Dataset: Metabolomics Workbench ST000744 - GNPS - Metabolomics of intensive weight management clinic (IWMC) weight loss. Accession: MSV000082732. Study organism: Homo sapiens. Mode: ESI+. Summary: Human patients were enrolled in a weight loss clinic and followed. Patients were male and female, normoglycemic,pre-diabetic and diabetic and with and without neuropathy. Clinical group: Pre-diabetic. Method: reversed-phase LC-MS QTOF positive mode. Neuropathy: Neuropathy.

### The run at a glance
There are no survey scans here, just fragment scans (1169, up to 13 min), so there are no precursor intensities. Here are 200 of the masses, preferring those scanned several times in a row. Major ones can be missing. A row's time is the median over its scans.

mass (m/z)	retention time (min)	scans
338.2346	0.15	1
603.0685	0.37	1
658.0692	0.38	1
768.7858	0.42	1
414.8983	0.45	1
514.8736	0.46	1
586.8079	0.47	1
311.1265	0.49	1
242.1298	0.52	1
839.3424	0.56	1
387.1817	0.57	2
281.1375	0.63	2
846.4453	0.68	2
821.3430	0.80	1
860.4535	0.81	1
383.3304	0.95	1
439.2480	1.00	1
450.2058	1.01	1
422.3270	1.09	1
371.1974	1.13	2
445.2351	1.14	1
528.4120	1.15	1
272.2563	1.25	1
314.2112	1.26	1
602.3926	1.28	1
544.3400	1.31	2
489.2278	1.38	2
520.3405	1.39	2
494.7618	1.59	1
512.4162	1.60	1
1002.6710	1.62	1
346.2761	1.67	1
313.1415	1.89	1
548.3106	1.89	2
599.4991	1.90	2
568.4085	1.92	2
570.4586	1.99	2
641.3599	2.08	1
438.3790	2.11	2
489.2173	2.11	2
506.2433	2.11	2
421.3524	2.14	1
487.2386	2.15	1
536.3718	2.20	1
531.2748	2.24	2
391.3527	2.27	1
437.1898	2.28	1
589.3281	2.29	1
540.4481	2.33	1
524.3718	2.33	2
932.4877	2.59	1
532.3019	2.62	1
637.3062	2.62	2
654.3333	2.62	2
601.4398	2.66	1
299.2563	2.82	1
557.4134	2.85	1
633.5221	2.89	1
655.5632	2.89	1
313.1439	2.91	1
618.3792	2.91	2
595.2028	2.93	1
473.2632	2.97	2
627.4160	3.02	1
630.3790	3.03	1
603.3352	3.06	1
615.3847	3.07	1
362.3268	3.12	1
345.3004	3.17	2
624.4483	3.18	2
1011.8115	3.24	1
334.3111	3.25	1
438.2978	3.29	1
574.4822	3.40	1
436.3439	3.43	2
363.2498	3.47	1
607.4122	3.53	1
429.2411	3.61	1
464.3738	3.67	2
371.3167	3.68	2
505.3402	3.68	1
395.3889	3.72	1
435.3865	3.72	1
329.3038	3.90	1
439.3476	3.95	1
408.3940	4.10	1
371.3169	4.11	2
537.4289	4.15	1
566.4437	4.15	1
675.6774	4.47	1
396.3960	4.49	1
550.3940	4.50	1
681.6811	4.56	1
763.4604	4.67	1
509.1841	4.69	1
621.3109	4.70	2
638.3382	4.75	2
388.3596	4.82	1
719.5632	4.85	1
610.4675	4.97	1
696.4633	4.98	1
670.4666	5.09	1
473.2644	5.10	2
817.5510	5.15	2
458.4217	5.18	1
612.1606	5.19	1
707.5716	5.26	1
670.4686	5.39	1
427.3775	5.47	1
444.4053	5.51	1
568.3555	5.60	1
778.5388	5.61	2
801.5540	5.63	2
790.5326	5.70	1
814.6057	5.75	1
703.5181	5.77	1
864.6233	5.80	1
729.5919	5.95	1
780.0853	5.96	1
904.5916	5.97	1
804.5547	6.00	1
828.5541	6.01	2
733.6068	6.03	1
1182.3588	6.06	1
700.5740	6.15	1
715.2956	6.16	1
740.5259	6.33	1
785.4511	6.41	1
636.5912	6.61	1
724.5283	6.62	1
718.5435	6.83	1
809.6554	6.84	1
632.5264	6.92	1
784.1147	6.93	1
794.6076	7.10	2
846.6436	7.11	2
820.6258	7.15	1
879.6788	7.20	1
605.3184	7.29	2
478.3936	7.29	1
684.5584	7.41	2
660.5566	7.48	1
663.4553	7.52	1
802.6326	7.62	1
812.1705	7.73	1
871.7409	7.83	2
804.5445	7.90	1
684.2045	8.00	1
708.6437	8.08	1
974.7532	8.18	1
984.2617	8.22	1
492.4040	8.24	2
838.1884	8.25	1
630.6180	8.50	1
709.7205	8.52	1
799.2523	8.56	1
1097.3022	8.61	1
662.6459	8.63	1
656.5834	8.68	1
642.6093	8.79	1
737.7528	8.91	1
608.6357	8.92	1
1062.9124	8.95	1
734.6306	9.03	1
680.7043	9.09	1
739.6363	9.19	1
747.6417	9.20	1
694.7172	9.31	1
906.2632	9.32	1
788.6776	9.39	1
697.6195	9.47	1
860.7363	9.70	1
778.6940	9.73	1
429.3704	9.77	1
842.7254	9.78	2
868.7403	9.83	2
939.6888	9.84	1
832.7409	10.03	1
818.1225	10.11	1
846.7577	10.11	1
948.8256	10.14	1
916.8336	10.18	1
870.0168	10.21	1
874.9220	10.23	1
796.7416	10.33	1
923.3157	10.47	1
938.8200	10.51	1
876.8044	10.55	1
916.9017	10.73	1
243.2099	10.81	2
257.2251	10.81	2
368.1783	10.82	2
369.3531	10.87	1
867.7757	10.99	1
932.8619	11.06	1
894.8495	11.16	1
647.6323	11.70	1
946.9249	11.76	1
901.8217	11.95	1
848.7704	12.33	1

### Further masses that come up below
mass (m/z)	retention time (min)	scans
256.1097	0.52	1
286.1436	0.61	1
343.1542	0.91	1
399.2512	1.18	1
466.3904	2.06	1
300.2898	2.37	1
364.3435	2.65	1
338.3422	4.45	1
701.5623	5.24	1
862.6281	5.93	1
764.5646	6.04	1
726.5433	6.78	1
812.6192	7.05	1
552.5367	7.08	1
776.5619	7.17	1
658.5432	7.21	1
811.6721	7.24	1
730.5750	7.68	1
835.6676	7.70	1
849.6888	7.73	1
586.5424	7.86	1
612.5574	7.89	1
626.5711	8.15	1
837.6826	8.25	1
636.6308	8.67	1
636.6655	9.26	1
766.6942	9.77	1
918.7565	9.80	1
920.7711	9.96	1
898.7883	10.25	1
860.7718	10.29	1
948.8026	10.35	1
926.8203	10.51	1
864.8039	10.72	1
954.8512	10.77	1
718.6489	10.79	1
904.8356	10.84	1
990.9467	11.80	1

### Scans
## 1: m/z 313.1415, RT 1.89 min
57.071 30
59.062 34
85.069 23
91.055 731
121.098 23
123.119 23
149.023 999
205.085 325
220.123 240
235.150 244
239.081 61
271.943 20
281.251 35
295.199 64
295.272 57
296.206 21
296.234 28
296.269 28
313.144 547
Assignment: [M+H]+ of C19H20O4; probably Benzyl butyl phthalate, CCCCOC(=O)c1ccccc1C(=O)OCc1ccccc1 or a near isomer. A better scan would help confirm this.
Fragment ions:
149.023 C8H5O3+
205.085 C12H13O3+
220.123 C17H16+•
313.144 precursor

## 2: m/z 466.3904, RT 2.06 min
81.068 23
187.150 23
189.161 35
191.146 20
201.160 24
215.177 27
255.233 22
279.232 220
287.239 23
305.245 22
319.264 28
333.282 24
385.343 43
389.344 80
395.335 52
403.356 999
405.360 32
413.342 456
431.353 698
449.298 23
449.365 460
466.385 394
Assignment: Tentatively the lipid FA 28:4;O2 (C28H48O4, [M+NH4]+).
Fragment ions:
279.232 C18H31O2+
389.344 C26H45O2+ (loss of C2H7NO2)
403.356 C27H47O2+ (loss of CH5NO2)
413.342 C28H45O2+ (loss of 2 H2O + NH3)
431.353 C28H47O3+ (loss of H2O + NH3)
466.385 precursor

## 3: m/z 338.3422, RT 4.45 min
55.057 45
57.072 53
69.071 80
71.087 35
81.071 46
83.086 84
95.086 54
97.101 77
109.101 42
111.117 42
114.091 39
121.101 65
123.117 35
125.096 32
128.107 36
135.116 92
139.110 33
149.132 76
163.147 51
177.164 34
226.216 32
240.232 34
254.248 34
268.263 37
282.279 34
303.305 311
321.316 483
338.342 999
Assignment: Lipid FA 22:1 amide (C22H43NO, [M+H]+), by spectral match. Compound class: fatty acid amide.
Fragment ions:
81.071 C6H9+
83.086 C6H11+
95.086 C7H11+
97.101 C7H13+
109.101 C8H13+
111.117 C8H15+
114.091 C6H12NO+
121.101 C9H13+
123.117 C9H15+
125.096 C8H13O+
128.107 C7H14NO+
135.116 C10H15+
139.110 C9H15O+
149.132 C11H17+
163.147 C12H19+
177.164 C13H21+
226.216 C14H28NO+
240.232 C15H30NO+ (loss of C7H14)
254.248 C16H32NO+ (loss of C6H12)
303.305 C22H39+ (loss of H2O + NH3)
321.316 C22H41O+ (loss of NH3)
338.342 precursor

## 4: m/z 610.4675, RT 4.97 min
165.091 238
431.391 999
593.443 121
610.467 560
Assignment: [M+NH4]+ of C35H60O7; a weak lead is Cc1c(C)c2c(c(C)c1OC1OC(CO)C(O)C(O)C1O)CCC(C)(CCCC(C)CCCC(C)CCCC(C)C)O2 or something close to it. Class: Prenol lipids.
Fragment ions:
165.091 C10H13O2+
431.391 C29H51O2+
593.443 C35H61O7+ (loss of NH3)
610.467 precursor

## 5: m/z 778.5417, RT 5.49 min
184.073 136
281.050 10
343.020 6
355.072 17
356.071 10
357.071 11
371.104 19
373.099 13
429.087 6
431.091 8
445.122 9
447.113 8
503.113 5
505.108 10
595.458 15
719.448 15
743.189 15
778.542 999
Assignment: Level 3: PC 36:6 | C44H76NO8P | [M+H]+.
Fragment ions:
184.073 C5H15NO4P+
355.072 C19H16O5P+
778.542 precursor

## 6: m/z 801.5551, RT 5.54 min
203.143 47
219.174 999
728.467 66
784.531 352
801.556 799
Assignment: Tentatively Irganox 3114, CC(C)(C)c1cc(Cn2c(=O)n(Cc3cc(C(C)(C)C)c(O)c(C(C)(C)C)c3)c(=O)n(Cc3cc(C(C)(C)C)c(O)c(C(C)(C)C)c3)c2=O)cc(C(C)(C)C)c1O (C48H69N3O6, [M+NH4]+). Class: Benzene and substituted derivatives.
Fragment ions:
203.143 C14H19O+
219.174 C15H23O+
728.467 C44H62N3O6+ (loss of C4H11N)
801.556 precursor
Possible structures for C48H69N3O6 [M+NH4]+ (probability):
Irganox 3114, CC(C)(C)c1cc(Cn2c(=O)n(Cc3cc(C(C)(C)C)c(O)c(C(C)(C)C)c3)c(=O)n(Cc3cc(C(C)(C)C)c(O)c(C(C)(C)C)c3)c2=O)cc(C(C)(C)C)c1O (66%)
not listed (34%)

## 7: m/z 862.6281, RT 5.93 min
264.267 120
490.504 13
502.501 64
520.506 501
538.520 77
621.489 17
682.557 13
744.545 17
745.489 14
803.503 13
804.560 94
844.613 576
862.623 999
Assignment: Tentatively the lipid Hex2Cer 34:1;O2 (C46H87NO13, [M+H]+).
Fragment ions:
264.267 C18H34N+
520.506 C34H66NO2+
538.520 C34H68NO3+
804.560 C43H80O13+•
844.613 C46H86NO12+ (loss of H2O)
862.623 precursor

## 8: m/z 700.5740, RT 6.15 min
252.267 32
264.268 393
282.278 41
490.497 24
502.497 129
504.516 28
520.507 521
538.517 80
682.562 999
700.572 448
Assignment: Fragments are those of a hexosylceramide. Mass fits HexCer 18:1;O2/16:0, C40H77NO8, as [M+H]+.
Fragment ions:
264.268 C18H34N+
282.278 C18H36NO+
502.497 C34H64NO+
520.507 C34H66NO2+
538.517 C34H68NO3+
682.562 C40H76NO7+ (loss of H2O)
700.572 precursor

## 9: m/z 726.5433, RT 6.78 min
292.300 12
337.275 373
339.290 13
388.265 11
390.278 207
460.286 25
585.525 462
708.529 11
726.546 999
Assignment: Lipid PE O-36:4 (C41H76NO7P, [M+H]+); chains and positions are not fixed.
Fragment ions:
337.275 C21H37O3+
585.525 C39H69O3+
726.546 precursor

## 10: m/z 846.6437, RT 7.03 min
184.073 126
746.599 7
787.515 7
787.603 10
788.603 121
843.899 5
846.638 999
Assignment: Lipid: PC O-42:7 (C50H88NO7P, [M+H]+).
Fragment ions:
184.073 C5H15NO4P+
787.603 C48H84O6P+ (loss of C2H5NO)
788.603 C48H85O6P+•
846.638 precursor

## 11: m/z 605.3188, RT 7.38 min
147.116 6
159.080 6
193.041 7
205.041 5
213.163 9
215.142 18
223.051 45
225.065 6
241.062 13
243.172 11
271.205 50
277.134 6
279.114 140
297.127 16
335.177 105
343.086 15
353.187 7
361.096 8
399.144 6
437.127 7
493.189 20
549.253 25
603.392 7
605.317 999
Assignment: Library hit: Bis (2,4-di-tert-butylphenyl) pentaerythritol diphosphite; C33H50O6P2; [M+H]+; c1c(C(C)(C)C)ccc(OP2OCC3(COP(Oc4ccc(C(C)(C)C)cc4C(C)(C)C)OC3)CO2)c1C(C)(C)C.
Fragment ions:
159.080 C11H11O+
213.163 C16H21+
215.142 C15H19O+
223.051 C11H12O3P+
271.205 C19H27O+
297.127 C22H17O+
335.177 C19H28O3P+
605.317 precursor

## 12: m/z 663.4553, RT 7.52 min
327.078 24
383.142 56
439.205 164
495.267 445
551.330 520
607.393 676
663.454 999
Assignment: Putatively Tris(2,4-di-tert-butylphenyl)phosphate (C42H63O4P, [M+H]+): CC(C)(C)c1ccc(OP(=O)(Oc2ccc(C(C)(C)C)cc2C(C)(C)C)Oc2ccc(C(C)(C)C)cc2C(C)(C)C)c(C(C)(C)C)c1. (Organic acids and derivatives / Organic phosphoric acids and derivatives).
Fragment ions:
383.142 C22H24O4P+
439.205 C26H32O4P+
495.267 C30H40O4P+
551.330 C34H48O4P+
607.393 C38H56O4P+ (loss of C4H8)
663.454 precursor

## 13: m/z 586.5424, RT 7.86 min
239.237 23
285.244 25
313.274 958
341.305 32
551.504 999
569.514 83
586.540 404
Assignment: Fragments are those of a diacylglycerol. Mass fits DG 16:0_16:0, C35H68O5, as [M+NH4]+. The spectrum gives chain length, not branching or attachment site.
Fragment ions:
313.274 C19H37O3+
551.504 C35H67O4+ (loss of H2O + NH3)
569.514 C35H69O5+ (loss of NH3)
586.540 precursor

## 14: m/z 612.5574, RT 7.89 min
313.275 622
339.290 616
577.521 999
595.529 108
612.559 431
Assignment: Lipid: DG 16:0_18:1 (C37H70O5, [M+NH4]+).
Fragment ions:
313.275 C19H37O3+
339.290 C21H39O3+
577.521 C37H69O4+ (loss of H2O + NH3)
595.529 C37H71O5+ (loss of NH3)
612.559 precursor

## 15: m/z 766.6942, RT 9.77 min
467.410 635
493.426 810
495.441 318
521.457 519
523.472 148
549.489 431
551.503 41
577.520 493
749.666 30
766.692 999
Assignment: [M+NH4]+ of TG 44:1, C47H88O6 (rule-based lipid annotation).
Fragment ions:
467.410 C29H55O4+
493.426 C31H57O4+
495.441 C31H59O4+
521.457 C33H61O4+
523.472 C33H63O4+
549.489 C35H65O4+
551.503 C35H67O4+
577.520 C37H69O4+
766.692 precursor

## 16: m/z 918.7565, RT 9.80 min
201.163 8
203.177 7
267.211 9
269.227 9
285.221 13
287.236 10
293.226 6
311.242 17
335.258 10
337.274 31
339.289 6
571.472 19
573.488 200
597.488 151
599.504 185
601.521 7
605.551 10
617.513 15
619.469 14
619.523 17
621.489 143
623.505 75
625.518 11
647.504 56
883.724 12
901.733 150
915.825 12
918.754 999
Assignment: triacylglycerol; TG 56:9; C59H96O6; [M+NH4]+.
Fragment ions:
267.211 C20H27+
269.227 C20H29+
285.221 C20H29O+
287.236 C20H31O+
335.258 C21H35O3+
337.274 C21H37O3+
571.472 C37H63O4+
573.488 C37H65O4+
597.488 C39H65O4+
599.504 C39H67O4+
605.551 C39H73O4+
617.513 C39H69O5+
619.469 C41H63O4+
621.489 C41H65O4+
623.505 C41H67O4+
625.518 C41H69O4+
647.504 C43H67O4+
901.733 C59H97O6+ (loss of NH3)
918.754 precursor

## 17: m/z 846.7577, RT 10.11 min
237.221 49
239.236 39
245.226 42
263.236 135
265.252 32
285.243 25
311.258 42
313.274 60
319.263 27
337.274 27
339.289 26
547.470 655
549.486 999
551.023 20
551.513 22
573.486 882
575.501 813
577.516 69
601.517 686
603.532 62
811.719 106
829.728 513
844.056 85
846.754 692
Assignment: [M+NH4]+ of TG 50:3, C53H96O6 (rule-based lipid annotation).
Fragment ions:
237.221 C16H29O+
245.226 C18H29+
263.236 C18H31O+
311.258 C19H35O3+
313.274 C19H37O3+
547.470 C35H63O4+
549.486 C35H65O4+
573.486 C37H65O4+
575.501 C37H67O4+
577.516 C37H69O4+
601.517 C39H69O4+
603.532 C39H71O4+
811.719 C53H95O5+ (loss of H2O + NH3)
829.728 C53H97O6+ (loss of NH3)
846.754 precursor

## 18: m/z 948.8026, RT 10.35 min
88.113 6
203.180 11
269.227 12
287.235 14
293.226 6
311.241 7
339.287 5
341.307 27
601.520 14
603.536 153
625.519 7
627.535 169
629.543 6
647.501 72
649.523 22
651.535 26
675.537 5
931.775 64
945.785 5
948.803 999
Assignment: triacylglycerol; TG 58:8; C61H102O6; [M+NH4]+.
Fragment ions:
203.180 C15H23+
269.227 C20H29+
287.235 C20H31O+
601.520 C39H69O4+
603.536 C39H71O4+
627.535 C41H71O4+
647.501 C43H67O4+
649.523 C39H71NO6+•
651.535 C43H71O4+
931.775 C61H103O6+ (loss of NH3)
948.803 precursor

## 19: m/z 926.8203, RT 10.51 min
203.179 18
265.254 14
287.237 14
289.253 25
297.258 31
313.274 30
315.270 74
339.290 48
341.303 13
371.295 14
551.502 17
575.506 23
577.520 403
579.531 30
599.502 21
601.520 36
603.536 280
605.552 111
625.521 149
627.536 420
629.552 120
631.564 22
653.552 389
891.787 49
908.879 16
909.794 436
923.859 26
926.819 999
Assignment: Lipid: TG 56:5 (C59H104O6, [M+NH4]+).
Fragment ions:
203.179 C15H23+
289.253 C20H33O+
297.258 C22H33+
313.274 C19H37O3+
315.270 C22H35O+
339.290 C21H39O3+
575.506 C37H67O4+
577.520 C37H69O4+
579.531 C37H71O4+
599.502 C39H67O4+
601.520 C39H69O4+
603.536 C39H71O4+
605.552 C39H73O4+
625.521 C41H69O4+
627.536 C41H71O4+
629.552 C41H73O4+
631.564 C41H75O4+
653.552 C43H73O4+
909.794 C59H105O6+ (loss of NH3)
926.819 precursor

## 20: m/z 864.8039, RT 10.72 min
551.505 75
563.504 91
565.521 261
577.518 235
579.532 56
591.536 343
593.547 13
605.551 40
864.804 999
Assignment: Level 3: TG 51:1 | C54H102O6 | [M+NH4]+.
Fragment ions:
551.505 C35H67O4+
563.504 C36H67O4+
565.521 C36H69O4+
577.518 C37H69O4+
579.532 C37H71O4+
591.536 C38H71O4+
605.551 C39H73O4+
864.804 precursor

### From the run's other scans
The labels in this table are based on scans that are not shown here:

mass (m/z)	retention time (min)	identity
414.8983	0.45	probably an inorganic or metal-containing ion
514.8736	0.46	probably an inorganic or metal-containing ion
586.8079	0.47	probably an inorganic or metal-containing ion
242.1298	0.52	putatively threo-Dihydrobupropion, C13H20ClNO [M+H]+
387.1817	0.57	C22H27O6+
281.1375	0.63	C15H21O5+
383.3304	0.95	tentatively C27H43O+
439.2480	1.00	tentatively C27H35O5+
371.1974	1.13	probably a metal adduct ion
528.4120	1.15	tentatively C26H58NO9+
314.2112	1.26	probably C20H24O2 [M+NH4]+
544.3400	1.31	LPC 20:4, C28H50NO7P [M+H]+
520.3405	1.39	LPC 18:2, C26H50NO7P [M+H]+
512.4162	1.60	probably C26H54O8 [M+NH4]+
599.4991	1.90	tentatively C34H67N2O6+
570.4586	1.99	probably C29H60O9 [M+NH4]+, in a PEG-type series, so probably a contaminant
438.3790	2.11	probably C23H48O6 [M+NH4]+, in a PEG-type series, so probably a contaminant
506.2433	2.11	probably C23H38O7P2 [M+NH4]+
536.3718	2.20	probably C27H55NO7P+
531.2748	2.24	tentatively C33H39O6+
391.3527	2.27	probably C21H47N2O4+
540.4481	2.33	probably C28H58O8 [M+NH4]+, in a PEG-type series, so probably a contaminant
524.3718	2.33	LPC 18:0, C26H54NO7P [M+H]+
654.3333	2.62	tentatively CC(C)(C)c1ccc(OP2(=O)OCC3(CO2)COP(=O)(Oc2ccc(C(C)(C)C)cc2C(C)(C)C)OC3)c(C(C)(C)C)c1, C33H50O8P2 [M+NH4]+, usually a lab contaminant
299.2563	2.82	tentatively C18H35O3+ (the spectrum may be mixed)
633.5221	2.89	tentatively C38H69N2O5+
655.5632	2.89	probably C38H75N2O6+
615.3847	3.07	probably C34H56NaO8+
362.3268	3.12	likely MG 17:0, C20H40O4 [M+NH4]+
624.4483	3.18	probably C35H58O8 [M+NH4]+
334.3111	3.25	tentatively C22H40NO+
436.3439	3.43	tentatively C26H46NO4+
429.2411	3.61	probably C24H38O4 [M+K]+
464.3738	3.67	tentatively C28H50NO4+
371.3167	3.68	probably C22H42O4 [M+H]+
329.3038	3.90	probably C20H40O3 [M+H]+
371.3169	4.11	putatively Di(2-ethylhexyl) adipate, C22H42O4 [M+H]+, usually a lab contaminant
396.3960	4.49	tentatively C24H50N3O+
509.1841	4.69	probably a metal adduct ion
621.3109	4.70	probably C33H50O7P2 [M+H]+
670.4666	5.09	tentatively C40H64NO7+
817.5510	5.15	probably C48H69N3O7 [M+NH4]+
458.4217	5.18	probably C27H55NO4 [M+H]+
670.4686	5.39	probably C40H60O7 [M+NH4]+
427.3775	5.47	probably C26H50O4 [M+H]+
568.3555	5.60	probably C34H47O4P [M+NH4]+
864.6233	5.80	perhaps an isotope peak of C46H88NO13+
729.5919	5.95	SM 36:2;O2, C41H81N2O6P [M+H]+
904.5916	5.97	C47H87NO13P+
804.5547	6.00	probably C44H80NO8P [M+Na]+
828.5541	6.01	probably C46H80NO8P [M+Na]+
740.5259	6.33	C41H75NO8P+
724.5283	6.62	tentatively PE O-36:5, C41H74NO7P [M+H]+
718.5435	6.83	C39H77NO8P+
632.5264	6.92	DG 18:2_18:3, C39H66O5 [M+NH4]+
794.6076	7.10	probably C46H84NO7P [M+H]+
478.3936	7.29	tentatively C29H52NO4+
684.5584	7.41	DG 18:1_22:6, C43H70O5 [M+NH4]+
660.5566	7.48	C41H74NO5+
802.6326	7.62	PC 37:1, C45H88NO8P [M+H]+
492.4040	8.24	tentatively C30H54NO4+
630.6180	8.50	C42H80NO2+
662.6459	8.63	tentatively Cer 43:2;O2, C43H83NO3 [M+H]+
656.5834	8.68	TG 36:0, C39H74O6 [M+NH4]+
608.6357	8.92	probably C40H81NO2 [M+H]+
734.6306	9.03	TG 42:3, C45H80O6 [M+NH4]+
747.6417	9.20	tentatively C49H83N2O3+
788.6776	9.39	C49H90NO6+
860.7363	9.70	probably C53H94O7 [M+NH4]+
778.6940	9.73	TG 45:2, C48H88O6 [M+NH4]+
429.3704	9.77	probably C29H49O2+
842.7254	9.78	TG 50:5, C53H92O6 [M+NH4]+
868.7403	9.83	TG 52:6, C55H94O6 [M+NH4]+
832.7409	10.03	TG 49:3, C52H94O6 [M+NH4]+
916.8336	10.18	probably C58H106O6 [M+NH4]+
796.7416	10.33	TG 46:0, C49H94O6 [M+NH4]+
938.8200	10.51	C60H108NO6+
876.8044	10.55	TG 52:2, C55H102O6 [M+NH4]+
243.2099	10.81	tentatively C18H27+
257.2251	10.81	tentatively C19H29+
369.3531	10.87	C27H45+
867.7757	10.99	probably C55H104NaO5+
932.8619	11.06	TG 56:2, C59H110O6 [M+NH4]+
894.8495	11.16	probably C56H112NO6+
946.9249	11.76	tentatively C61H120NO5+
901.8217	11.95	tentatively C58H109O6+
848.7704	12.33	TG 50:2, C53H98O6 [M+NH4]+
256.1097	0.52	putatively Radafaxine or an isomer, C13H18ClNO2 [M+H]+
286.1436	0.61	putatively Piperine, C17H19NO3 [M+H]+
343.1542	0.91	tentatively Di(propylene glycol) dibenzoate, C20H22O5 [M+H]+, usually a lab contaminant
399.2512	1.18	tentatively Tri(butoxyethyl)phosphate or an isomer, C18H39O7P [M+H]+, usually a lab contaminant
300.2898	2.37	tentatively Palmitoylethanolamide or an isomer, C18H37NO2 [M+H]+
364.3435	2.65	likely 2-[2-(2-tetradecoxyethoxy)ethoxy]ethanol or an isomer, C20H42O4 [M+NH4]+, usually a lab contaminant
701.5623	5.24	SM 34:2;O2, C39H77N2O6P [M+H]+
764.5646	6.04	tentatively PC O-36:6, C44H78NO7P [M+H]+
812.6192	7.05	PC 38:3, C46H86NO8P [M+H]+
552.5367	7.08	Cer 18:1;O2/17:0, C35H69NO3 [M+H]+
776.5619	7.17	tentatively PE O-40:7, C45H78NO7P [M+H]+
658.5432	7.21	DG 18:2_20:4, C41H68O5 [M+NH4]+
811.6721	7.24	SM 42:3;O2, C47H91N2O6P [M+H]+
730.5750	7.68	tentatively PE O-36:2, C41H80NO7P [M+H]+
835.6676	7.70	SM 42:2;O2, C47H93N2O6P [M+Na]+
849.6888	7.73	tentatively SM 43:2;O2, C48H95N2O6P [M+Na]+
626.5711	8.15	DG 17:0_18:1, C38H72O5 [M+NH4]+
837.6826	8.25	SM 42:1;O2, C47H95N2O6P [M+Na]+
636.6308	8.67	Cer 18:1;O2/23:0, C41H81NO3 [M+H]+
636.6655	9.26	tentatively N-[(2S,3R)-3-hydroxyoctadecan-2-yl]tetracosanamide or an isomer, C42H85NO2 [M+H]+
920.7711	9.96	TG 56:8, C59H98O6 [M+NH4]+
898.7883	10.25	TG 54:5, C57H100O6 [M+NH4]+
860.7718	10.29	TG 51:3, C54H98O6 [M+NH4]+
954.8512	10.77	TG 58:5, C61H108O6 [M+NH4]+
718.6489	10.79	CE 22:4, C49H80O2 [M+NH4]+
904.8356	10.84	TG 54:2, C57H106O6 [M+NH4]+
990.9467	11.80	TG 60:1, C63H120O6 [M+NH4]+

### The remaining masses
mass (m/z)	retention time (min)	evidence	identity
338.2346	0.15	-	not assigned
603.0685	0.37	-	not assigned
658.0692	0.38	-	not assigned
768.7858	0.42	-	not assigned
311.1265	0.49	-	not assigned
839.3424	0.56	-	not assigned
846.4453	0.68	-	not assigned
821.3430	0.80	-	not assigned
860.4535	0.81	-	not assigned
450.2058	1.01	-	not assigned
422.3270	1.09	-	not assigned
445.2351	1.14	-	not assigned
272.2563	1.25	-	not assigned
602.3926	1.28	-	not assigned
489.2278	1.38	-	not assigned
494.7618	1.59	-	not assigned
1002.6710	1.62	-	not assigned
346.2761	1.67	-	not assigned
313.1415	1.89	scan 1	likely Benzyl butyl phthalate or an isomer, C19H20O4 [M+H]+, usually a lab contaminant
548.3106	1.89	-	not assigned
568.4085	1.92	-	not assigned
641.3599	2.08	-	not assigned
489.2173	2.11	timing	probably [M+H]+ of the molecule that gives 506.2433 (C23H38O7P2)
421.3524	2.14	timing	probably [M+H]+ of the molecule that gives 438.3790 (C23H48O6), in a PEG-type series, so probably a contaminant
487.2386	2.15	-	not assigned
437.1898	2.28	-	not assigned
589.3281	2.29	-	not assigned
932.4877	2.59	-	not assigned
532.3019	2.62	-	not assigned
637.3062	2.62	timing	probably [M+H]+ of the molecule that gives 654.3333 (C33H50O8P2), usually a lab contaminant
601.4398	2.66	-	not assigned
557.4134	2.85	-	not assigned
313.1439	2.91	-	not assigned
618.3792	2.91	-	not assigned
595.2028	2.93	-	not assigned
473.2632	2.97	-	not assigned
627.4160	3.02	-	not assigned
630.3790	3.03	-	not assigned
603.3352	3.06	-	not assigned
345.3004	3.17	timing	probably [M+H]+ of the molecule that gives 362.3268 (likely MG 17:0)
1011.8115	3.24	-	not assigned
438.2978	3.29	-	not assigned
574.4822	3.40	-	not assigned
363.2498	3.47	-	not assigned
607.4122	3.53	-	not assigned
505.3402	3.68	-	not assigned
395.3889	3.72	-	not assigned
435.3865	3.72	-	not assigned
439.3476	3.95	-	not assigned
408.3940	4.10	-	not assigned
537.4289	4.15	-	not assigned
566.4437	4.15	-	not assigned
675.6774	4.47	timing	probably [2M+H]+ of the molecule that gives 338.3422 (putatively FA 22:1 amide), usually a lab contaminant
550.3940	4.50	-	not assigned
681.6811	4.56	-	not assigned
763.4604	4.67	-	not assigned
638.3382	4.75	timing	probably [M+NH4]+ of the molecule that gives 621.3109 (C33H50O7P2)
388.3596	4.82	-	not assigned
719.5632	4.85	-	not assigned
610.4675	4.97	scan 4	tentatively Cc1c(C)c2c(c(C)c1OC1OC(CO)C(O)C(O)C1O)CCC(C)(CCCC(C)CCCC(C)CCCC(C)C)O2 or an isomer, C35H60O7 [M+NH4]+
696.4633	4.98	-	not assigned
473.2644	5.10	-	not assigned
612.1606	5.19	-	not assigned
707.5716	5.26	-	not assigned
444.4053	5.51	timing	probably [M+NH4]+ of the molecule that gives 427.3775 (C26H50O4)
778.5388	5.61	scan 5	PC 36:6, C44H76NO8P [M+H]+
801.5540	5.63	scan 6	tentatively Irganox 3114, C48H69N3O6 [M+NH4]+, usually a lab contaminant
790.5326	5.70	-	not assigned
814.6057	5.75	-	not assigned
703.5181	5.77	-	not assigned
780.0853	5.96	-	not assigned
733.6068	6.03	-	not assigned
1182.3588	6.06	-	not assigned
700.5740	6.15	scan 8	HexCer 18:1;O2/16:0, C40H77NO8 [M+H]+
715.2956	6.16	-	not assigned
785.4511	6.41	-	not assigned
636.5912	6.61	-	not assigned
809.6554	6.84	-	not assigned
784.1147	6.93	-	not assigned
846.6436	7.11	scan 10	PC O-42:7, C50H88NO7P [M+H]+
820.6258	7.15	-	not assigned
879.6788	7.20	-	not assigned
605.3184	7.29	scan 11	putatively Bis (2,4-di-tert-butylphenyl) pentaerythritol diphosphite, C33H50O6P2 [M+H]+, usually a lab contaminant
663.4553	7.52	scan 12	putatively Tris(2,4-di-tert-butylphenyl)phosphate, C42H63O4P [M+H]+, usually a lab contaminant
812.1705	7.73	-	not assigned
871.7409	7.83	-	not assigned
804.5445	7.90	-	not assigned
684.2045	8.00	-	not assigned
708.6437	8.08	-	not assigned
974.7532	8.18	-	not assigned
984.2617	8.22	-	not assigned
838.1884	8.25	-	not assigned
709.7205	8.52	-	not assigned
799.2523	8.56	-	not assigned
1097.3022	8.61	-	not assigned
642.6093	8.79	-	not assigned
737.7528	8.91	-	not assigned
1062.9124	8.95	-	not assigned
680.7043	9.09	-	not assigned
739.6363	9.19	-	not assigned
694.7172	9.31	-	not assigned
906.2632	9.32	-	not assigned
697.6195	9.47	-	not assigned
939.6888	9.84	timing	probably [M+K]+ of the molecule that gives 918.7565 (TG 56:9)
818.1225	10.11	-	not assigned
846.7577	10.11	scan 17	TG 50:3, C53H96O6 [M+NH4]+
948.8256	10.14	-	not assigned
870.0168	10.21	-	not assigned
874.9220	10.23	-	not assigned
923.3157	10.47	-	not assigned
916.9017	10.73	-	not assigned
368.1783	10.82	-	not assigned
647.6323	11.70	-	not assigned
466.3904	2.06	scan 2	tentatively FA 28:4;O2, C28H48O4 [M+NH4]+
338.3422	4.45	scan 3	putatively FA 22:1 amide, C22H43NO [M+H]+, usually a lab contaminant
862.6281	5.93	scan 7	tentatively Hex2Cer 34:1;O2, C46H87NO13 [M+H]+
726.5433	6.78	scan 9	PE O-36:4, C41H76NO7P [M+H]+
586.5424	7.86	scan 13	DG 16:0_16:0, C35H68O5 [M+NH4]+
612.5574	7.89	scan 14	DG 16:0_18:1, C37H70O5 [M+NH4]+
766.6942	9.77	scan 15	TG 44:1, C47H88O6 [M+NH4]+
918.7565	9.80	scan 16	TG 56:9, C59H96O6 [M+NH4]+
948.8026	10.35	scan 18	TG 58:8, C61H102O6 [M+NH4]+
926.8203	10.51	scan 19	TG 56:5, C59H104O6 [M+NH4]+
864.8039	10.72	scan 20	TG 51:1, C54H102O6 [M+NH4]+

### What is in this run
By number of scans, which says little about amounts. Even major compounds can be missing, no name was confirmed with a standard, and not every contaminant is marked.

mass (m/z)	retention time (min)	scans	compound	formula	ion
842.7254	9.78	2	TG 50:5	C53H92O6	[M+NH4]+
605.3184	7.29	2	putatively Bis (2,4-di-tert-butylphenyl) pentaerythritol diphosphite, usually a lab contaminant	C33H50O6P2	[M+H]+
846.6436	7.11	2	PC O-42:7	C50H88NO7P	[M+H]+
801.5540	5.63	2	tentatively Irganox 3114, usually a lab contaminant	C48H69N3O6	[M+NH4]+
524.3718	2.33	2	LPC 18:0	C26H54NO7P	[M+H]+
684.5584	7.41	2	DG 18:1_22:6	C43H70O5	[M+NH4]+
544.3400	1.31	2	LPC 20:4	C28H50NO7P	[M+H]+
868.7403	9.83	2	TG 52:6	C55H94O6	[M+NH4]+
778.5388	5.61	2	PC 36:6	C44H76NO8P	[M+H]+
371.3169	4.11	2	putatively Di(2-ethylhexyl) adipate, usually a lab contaminant	C22H42O4	[M+H]+
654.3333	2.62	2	tentatively CC(C)(C)c1ccc(OP2(=O)OCC3(CO2)COP(=O)(Oc2ccc(C(C)(C)C)cc2C(C)(C)C)OC3)c(C(C)(C)C)c1, usually a lab contaminant	C33H50O8P2	[M+NH4]+
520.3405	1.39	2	LPC 18:2	C26H50NO7P	[M+H]+
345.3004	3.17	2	likely MG 17:0	C20H40O4	probably [M+H]+
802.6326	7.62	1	PC 37:1	C45H88NO8P	[M+H]+
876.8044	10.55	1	TG 52:2	C55H102O6	[M+NH4]+
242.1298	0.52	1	putatively threo-Dihydrobupropion	C13H20ClNO	[M+H]+
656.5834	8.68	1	TG 36:0	C39H74O6	[M+NH4]+
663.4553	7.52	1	putatively Tris(2,4-di-tert-butylphenyl)phosphate, usually a lab contaminant	C42H63O4P	[M+H]+
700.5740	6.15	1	HexCer 18:1;O2/16:0	C40H77NO8	[M+H]+
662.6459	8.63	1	tentatively Cer 43:2;O2	C43H83NO3	[M+H]+
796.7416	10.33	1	TG 46:0	C49H94O6	[M+NH4]+
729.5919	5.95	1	SM 36:2;O2	C41H81N2O6P	[M+H]+
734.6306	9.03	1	TG 42:3	C45H80O6	[M+NH4]+
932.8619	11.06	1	TG 56:2	C59H110O6	[M+NH4]+
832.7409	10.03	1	TG 49:3	C52H94O6	[M+NH4]+
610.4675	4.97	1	tentatively Cc1c(C)c2c(c(C)c1OC1OC(CO)C(O)C(O)C1O)CCC(C)(CCCC(C)CCCC(C)CCCC(C)C)O2 or an isomer	C35H60O7	[M+NH4]+
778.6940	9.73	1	TG 45:2	C48H88O6	[M+NH4]+
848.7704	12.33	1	TG 50:2	C53H98O6	[M+NH4]+
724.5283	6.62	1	tentatively PE O-36:5	C41H74NO7P	[M+H]+
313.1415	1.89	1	likely Benzyl butyl phthalate or an isomer, usually a lab contaminant	C19H20O4	[M+H]+
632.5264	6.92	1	DG 18:2_18:3	C39H66O5	[M+NH4]+
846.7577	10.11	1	TG 50:3	C53H96O6	[M+NH4]+
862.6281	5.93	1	tentatively Hex2Cer 34:1;O2	C46H87NO13	[M+H]+
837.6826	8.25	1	SM 42:1;O2	C47H95N2O6P	[M+Na]+
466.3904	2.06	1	tentatively FA 28:4;O2	C28H48O4	[M+NH4]+
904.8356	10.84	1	TG 54:2	C57H106O6	[M+NH4]+
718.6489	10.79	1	CE 22:4	C49H80O2	[M+NH4]+
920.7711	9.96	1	TG 56:8	C59H98O6	[M+NH4]+
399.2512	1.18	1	tentatively Tri(butoxyethyl)phosphate or an isomer, usually a lab contaminant	C18H39O7P	[M+H]+
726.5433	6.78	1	PE O-36:4	C41H76NO7P	[M+H]+
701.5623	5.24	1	SM 34:2;O2	C39H77N2O6P	[M+H]+
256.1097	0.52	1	putatively Radafaxine or an isomer	C13H18ClNO2	[M+H]+
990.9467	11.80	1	TG 60:1	C63H120O6	[M+NH4]+
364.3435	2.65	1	likely 2-[2-(2-tetradecoxyethoxy)ethoxy]ethanol or an isomer, usually a lab contaminant	C20H42O4	[M+NH4]+
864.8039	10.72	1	TG 51:1	C54H102O6	[M+NH4]+
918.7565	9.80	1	TG 56:9	C59H96O6	[M+NH4]+
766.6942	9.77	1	TG 44:1	C47H88O6	[M+NH4]+
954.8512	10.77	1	TG 58:5	C61H108O6	[M+NH4]+
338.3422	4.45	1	putatively FA 22:1 amide, usually a lab contaminant	C22H43NO	[M+H]+
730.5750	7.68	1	tentatively PE O-36:2	C41H80NO7P	[M+H]+
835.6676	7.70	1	SM 42:2;O2	C47H93N2O6P	[M+Na]+
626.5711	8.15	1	DG 17:0_18:1	C38H72O5	[M+NH4]+
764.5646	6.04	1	tentatively PC O-36:6	C44H78NO7P	[M+H]+
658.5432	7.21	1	DG 18:2_20:4	C41H68O5	[M+NH4]+
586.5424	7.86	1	DG 16:0_16:0	C35H68O5	[M+NH4]+
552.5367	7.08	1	Cer 18:1;O2/17:0	C35H69NO3	[M+H]+
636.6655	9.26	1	tentatively N-[(2S,3R)-3-hydroxyoctadecan-2-yl]tetracosanamide or an isomer	C42H85NO2	[M+H]+
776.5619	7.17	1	tentatively PE O-40:7	C45H78NO7P	[M+H]+
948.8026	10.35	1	TG 58:8	C61H102O6	[M+NH4]+
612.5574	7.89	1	DG 16:0_18:1	C37H70O5	[M+NH4]+
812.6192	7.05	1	PC 38:3	C46H86NO8P	[M+H]+
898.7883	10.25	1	TG 54:5	C57H100O6	[M+NH4]+
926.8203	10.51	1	TG 56:5	C59H104O6	[M+NH4]+
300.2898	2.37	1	tentatively Palmitoylethanolamide or an isomer	C18H37NO2	[M+H]+
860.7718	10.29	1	TG 51:3	C54H98O6	[M+NH4]+
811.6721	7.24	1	SM 42:3;O2	C47H91N2O6P	[M+H]+
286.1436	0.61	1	putatively Piperine	C17H19NO3	[M+H]+
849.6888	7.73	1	tentatively SM 43:2;O2	C48H95N2O6P	[M+Na]+
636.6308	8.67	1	Cer 18:1;O2/23:0	C41H81NO3	[M+H]+
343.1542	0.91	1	tentatively Di(propylene glycol) dibenzoate, usually a lab contaminant	C20H22O5	[M+H]+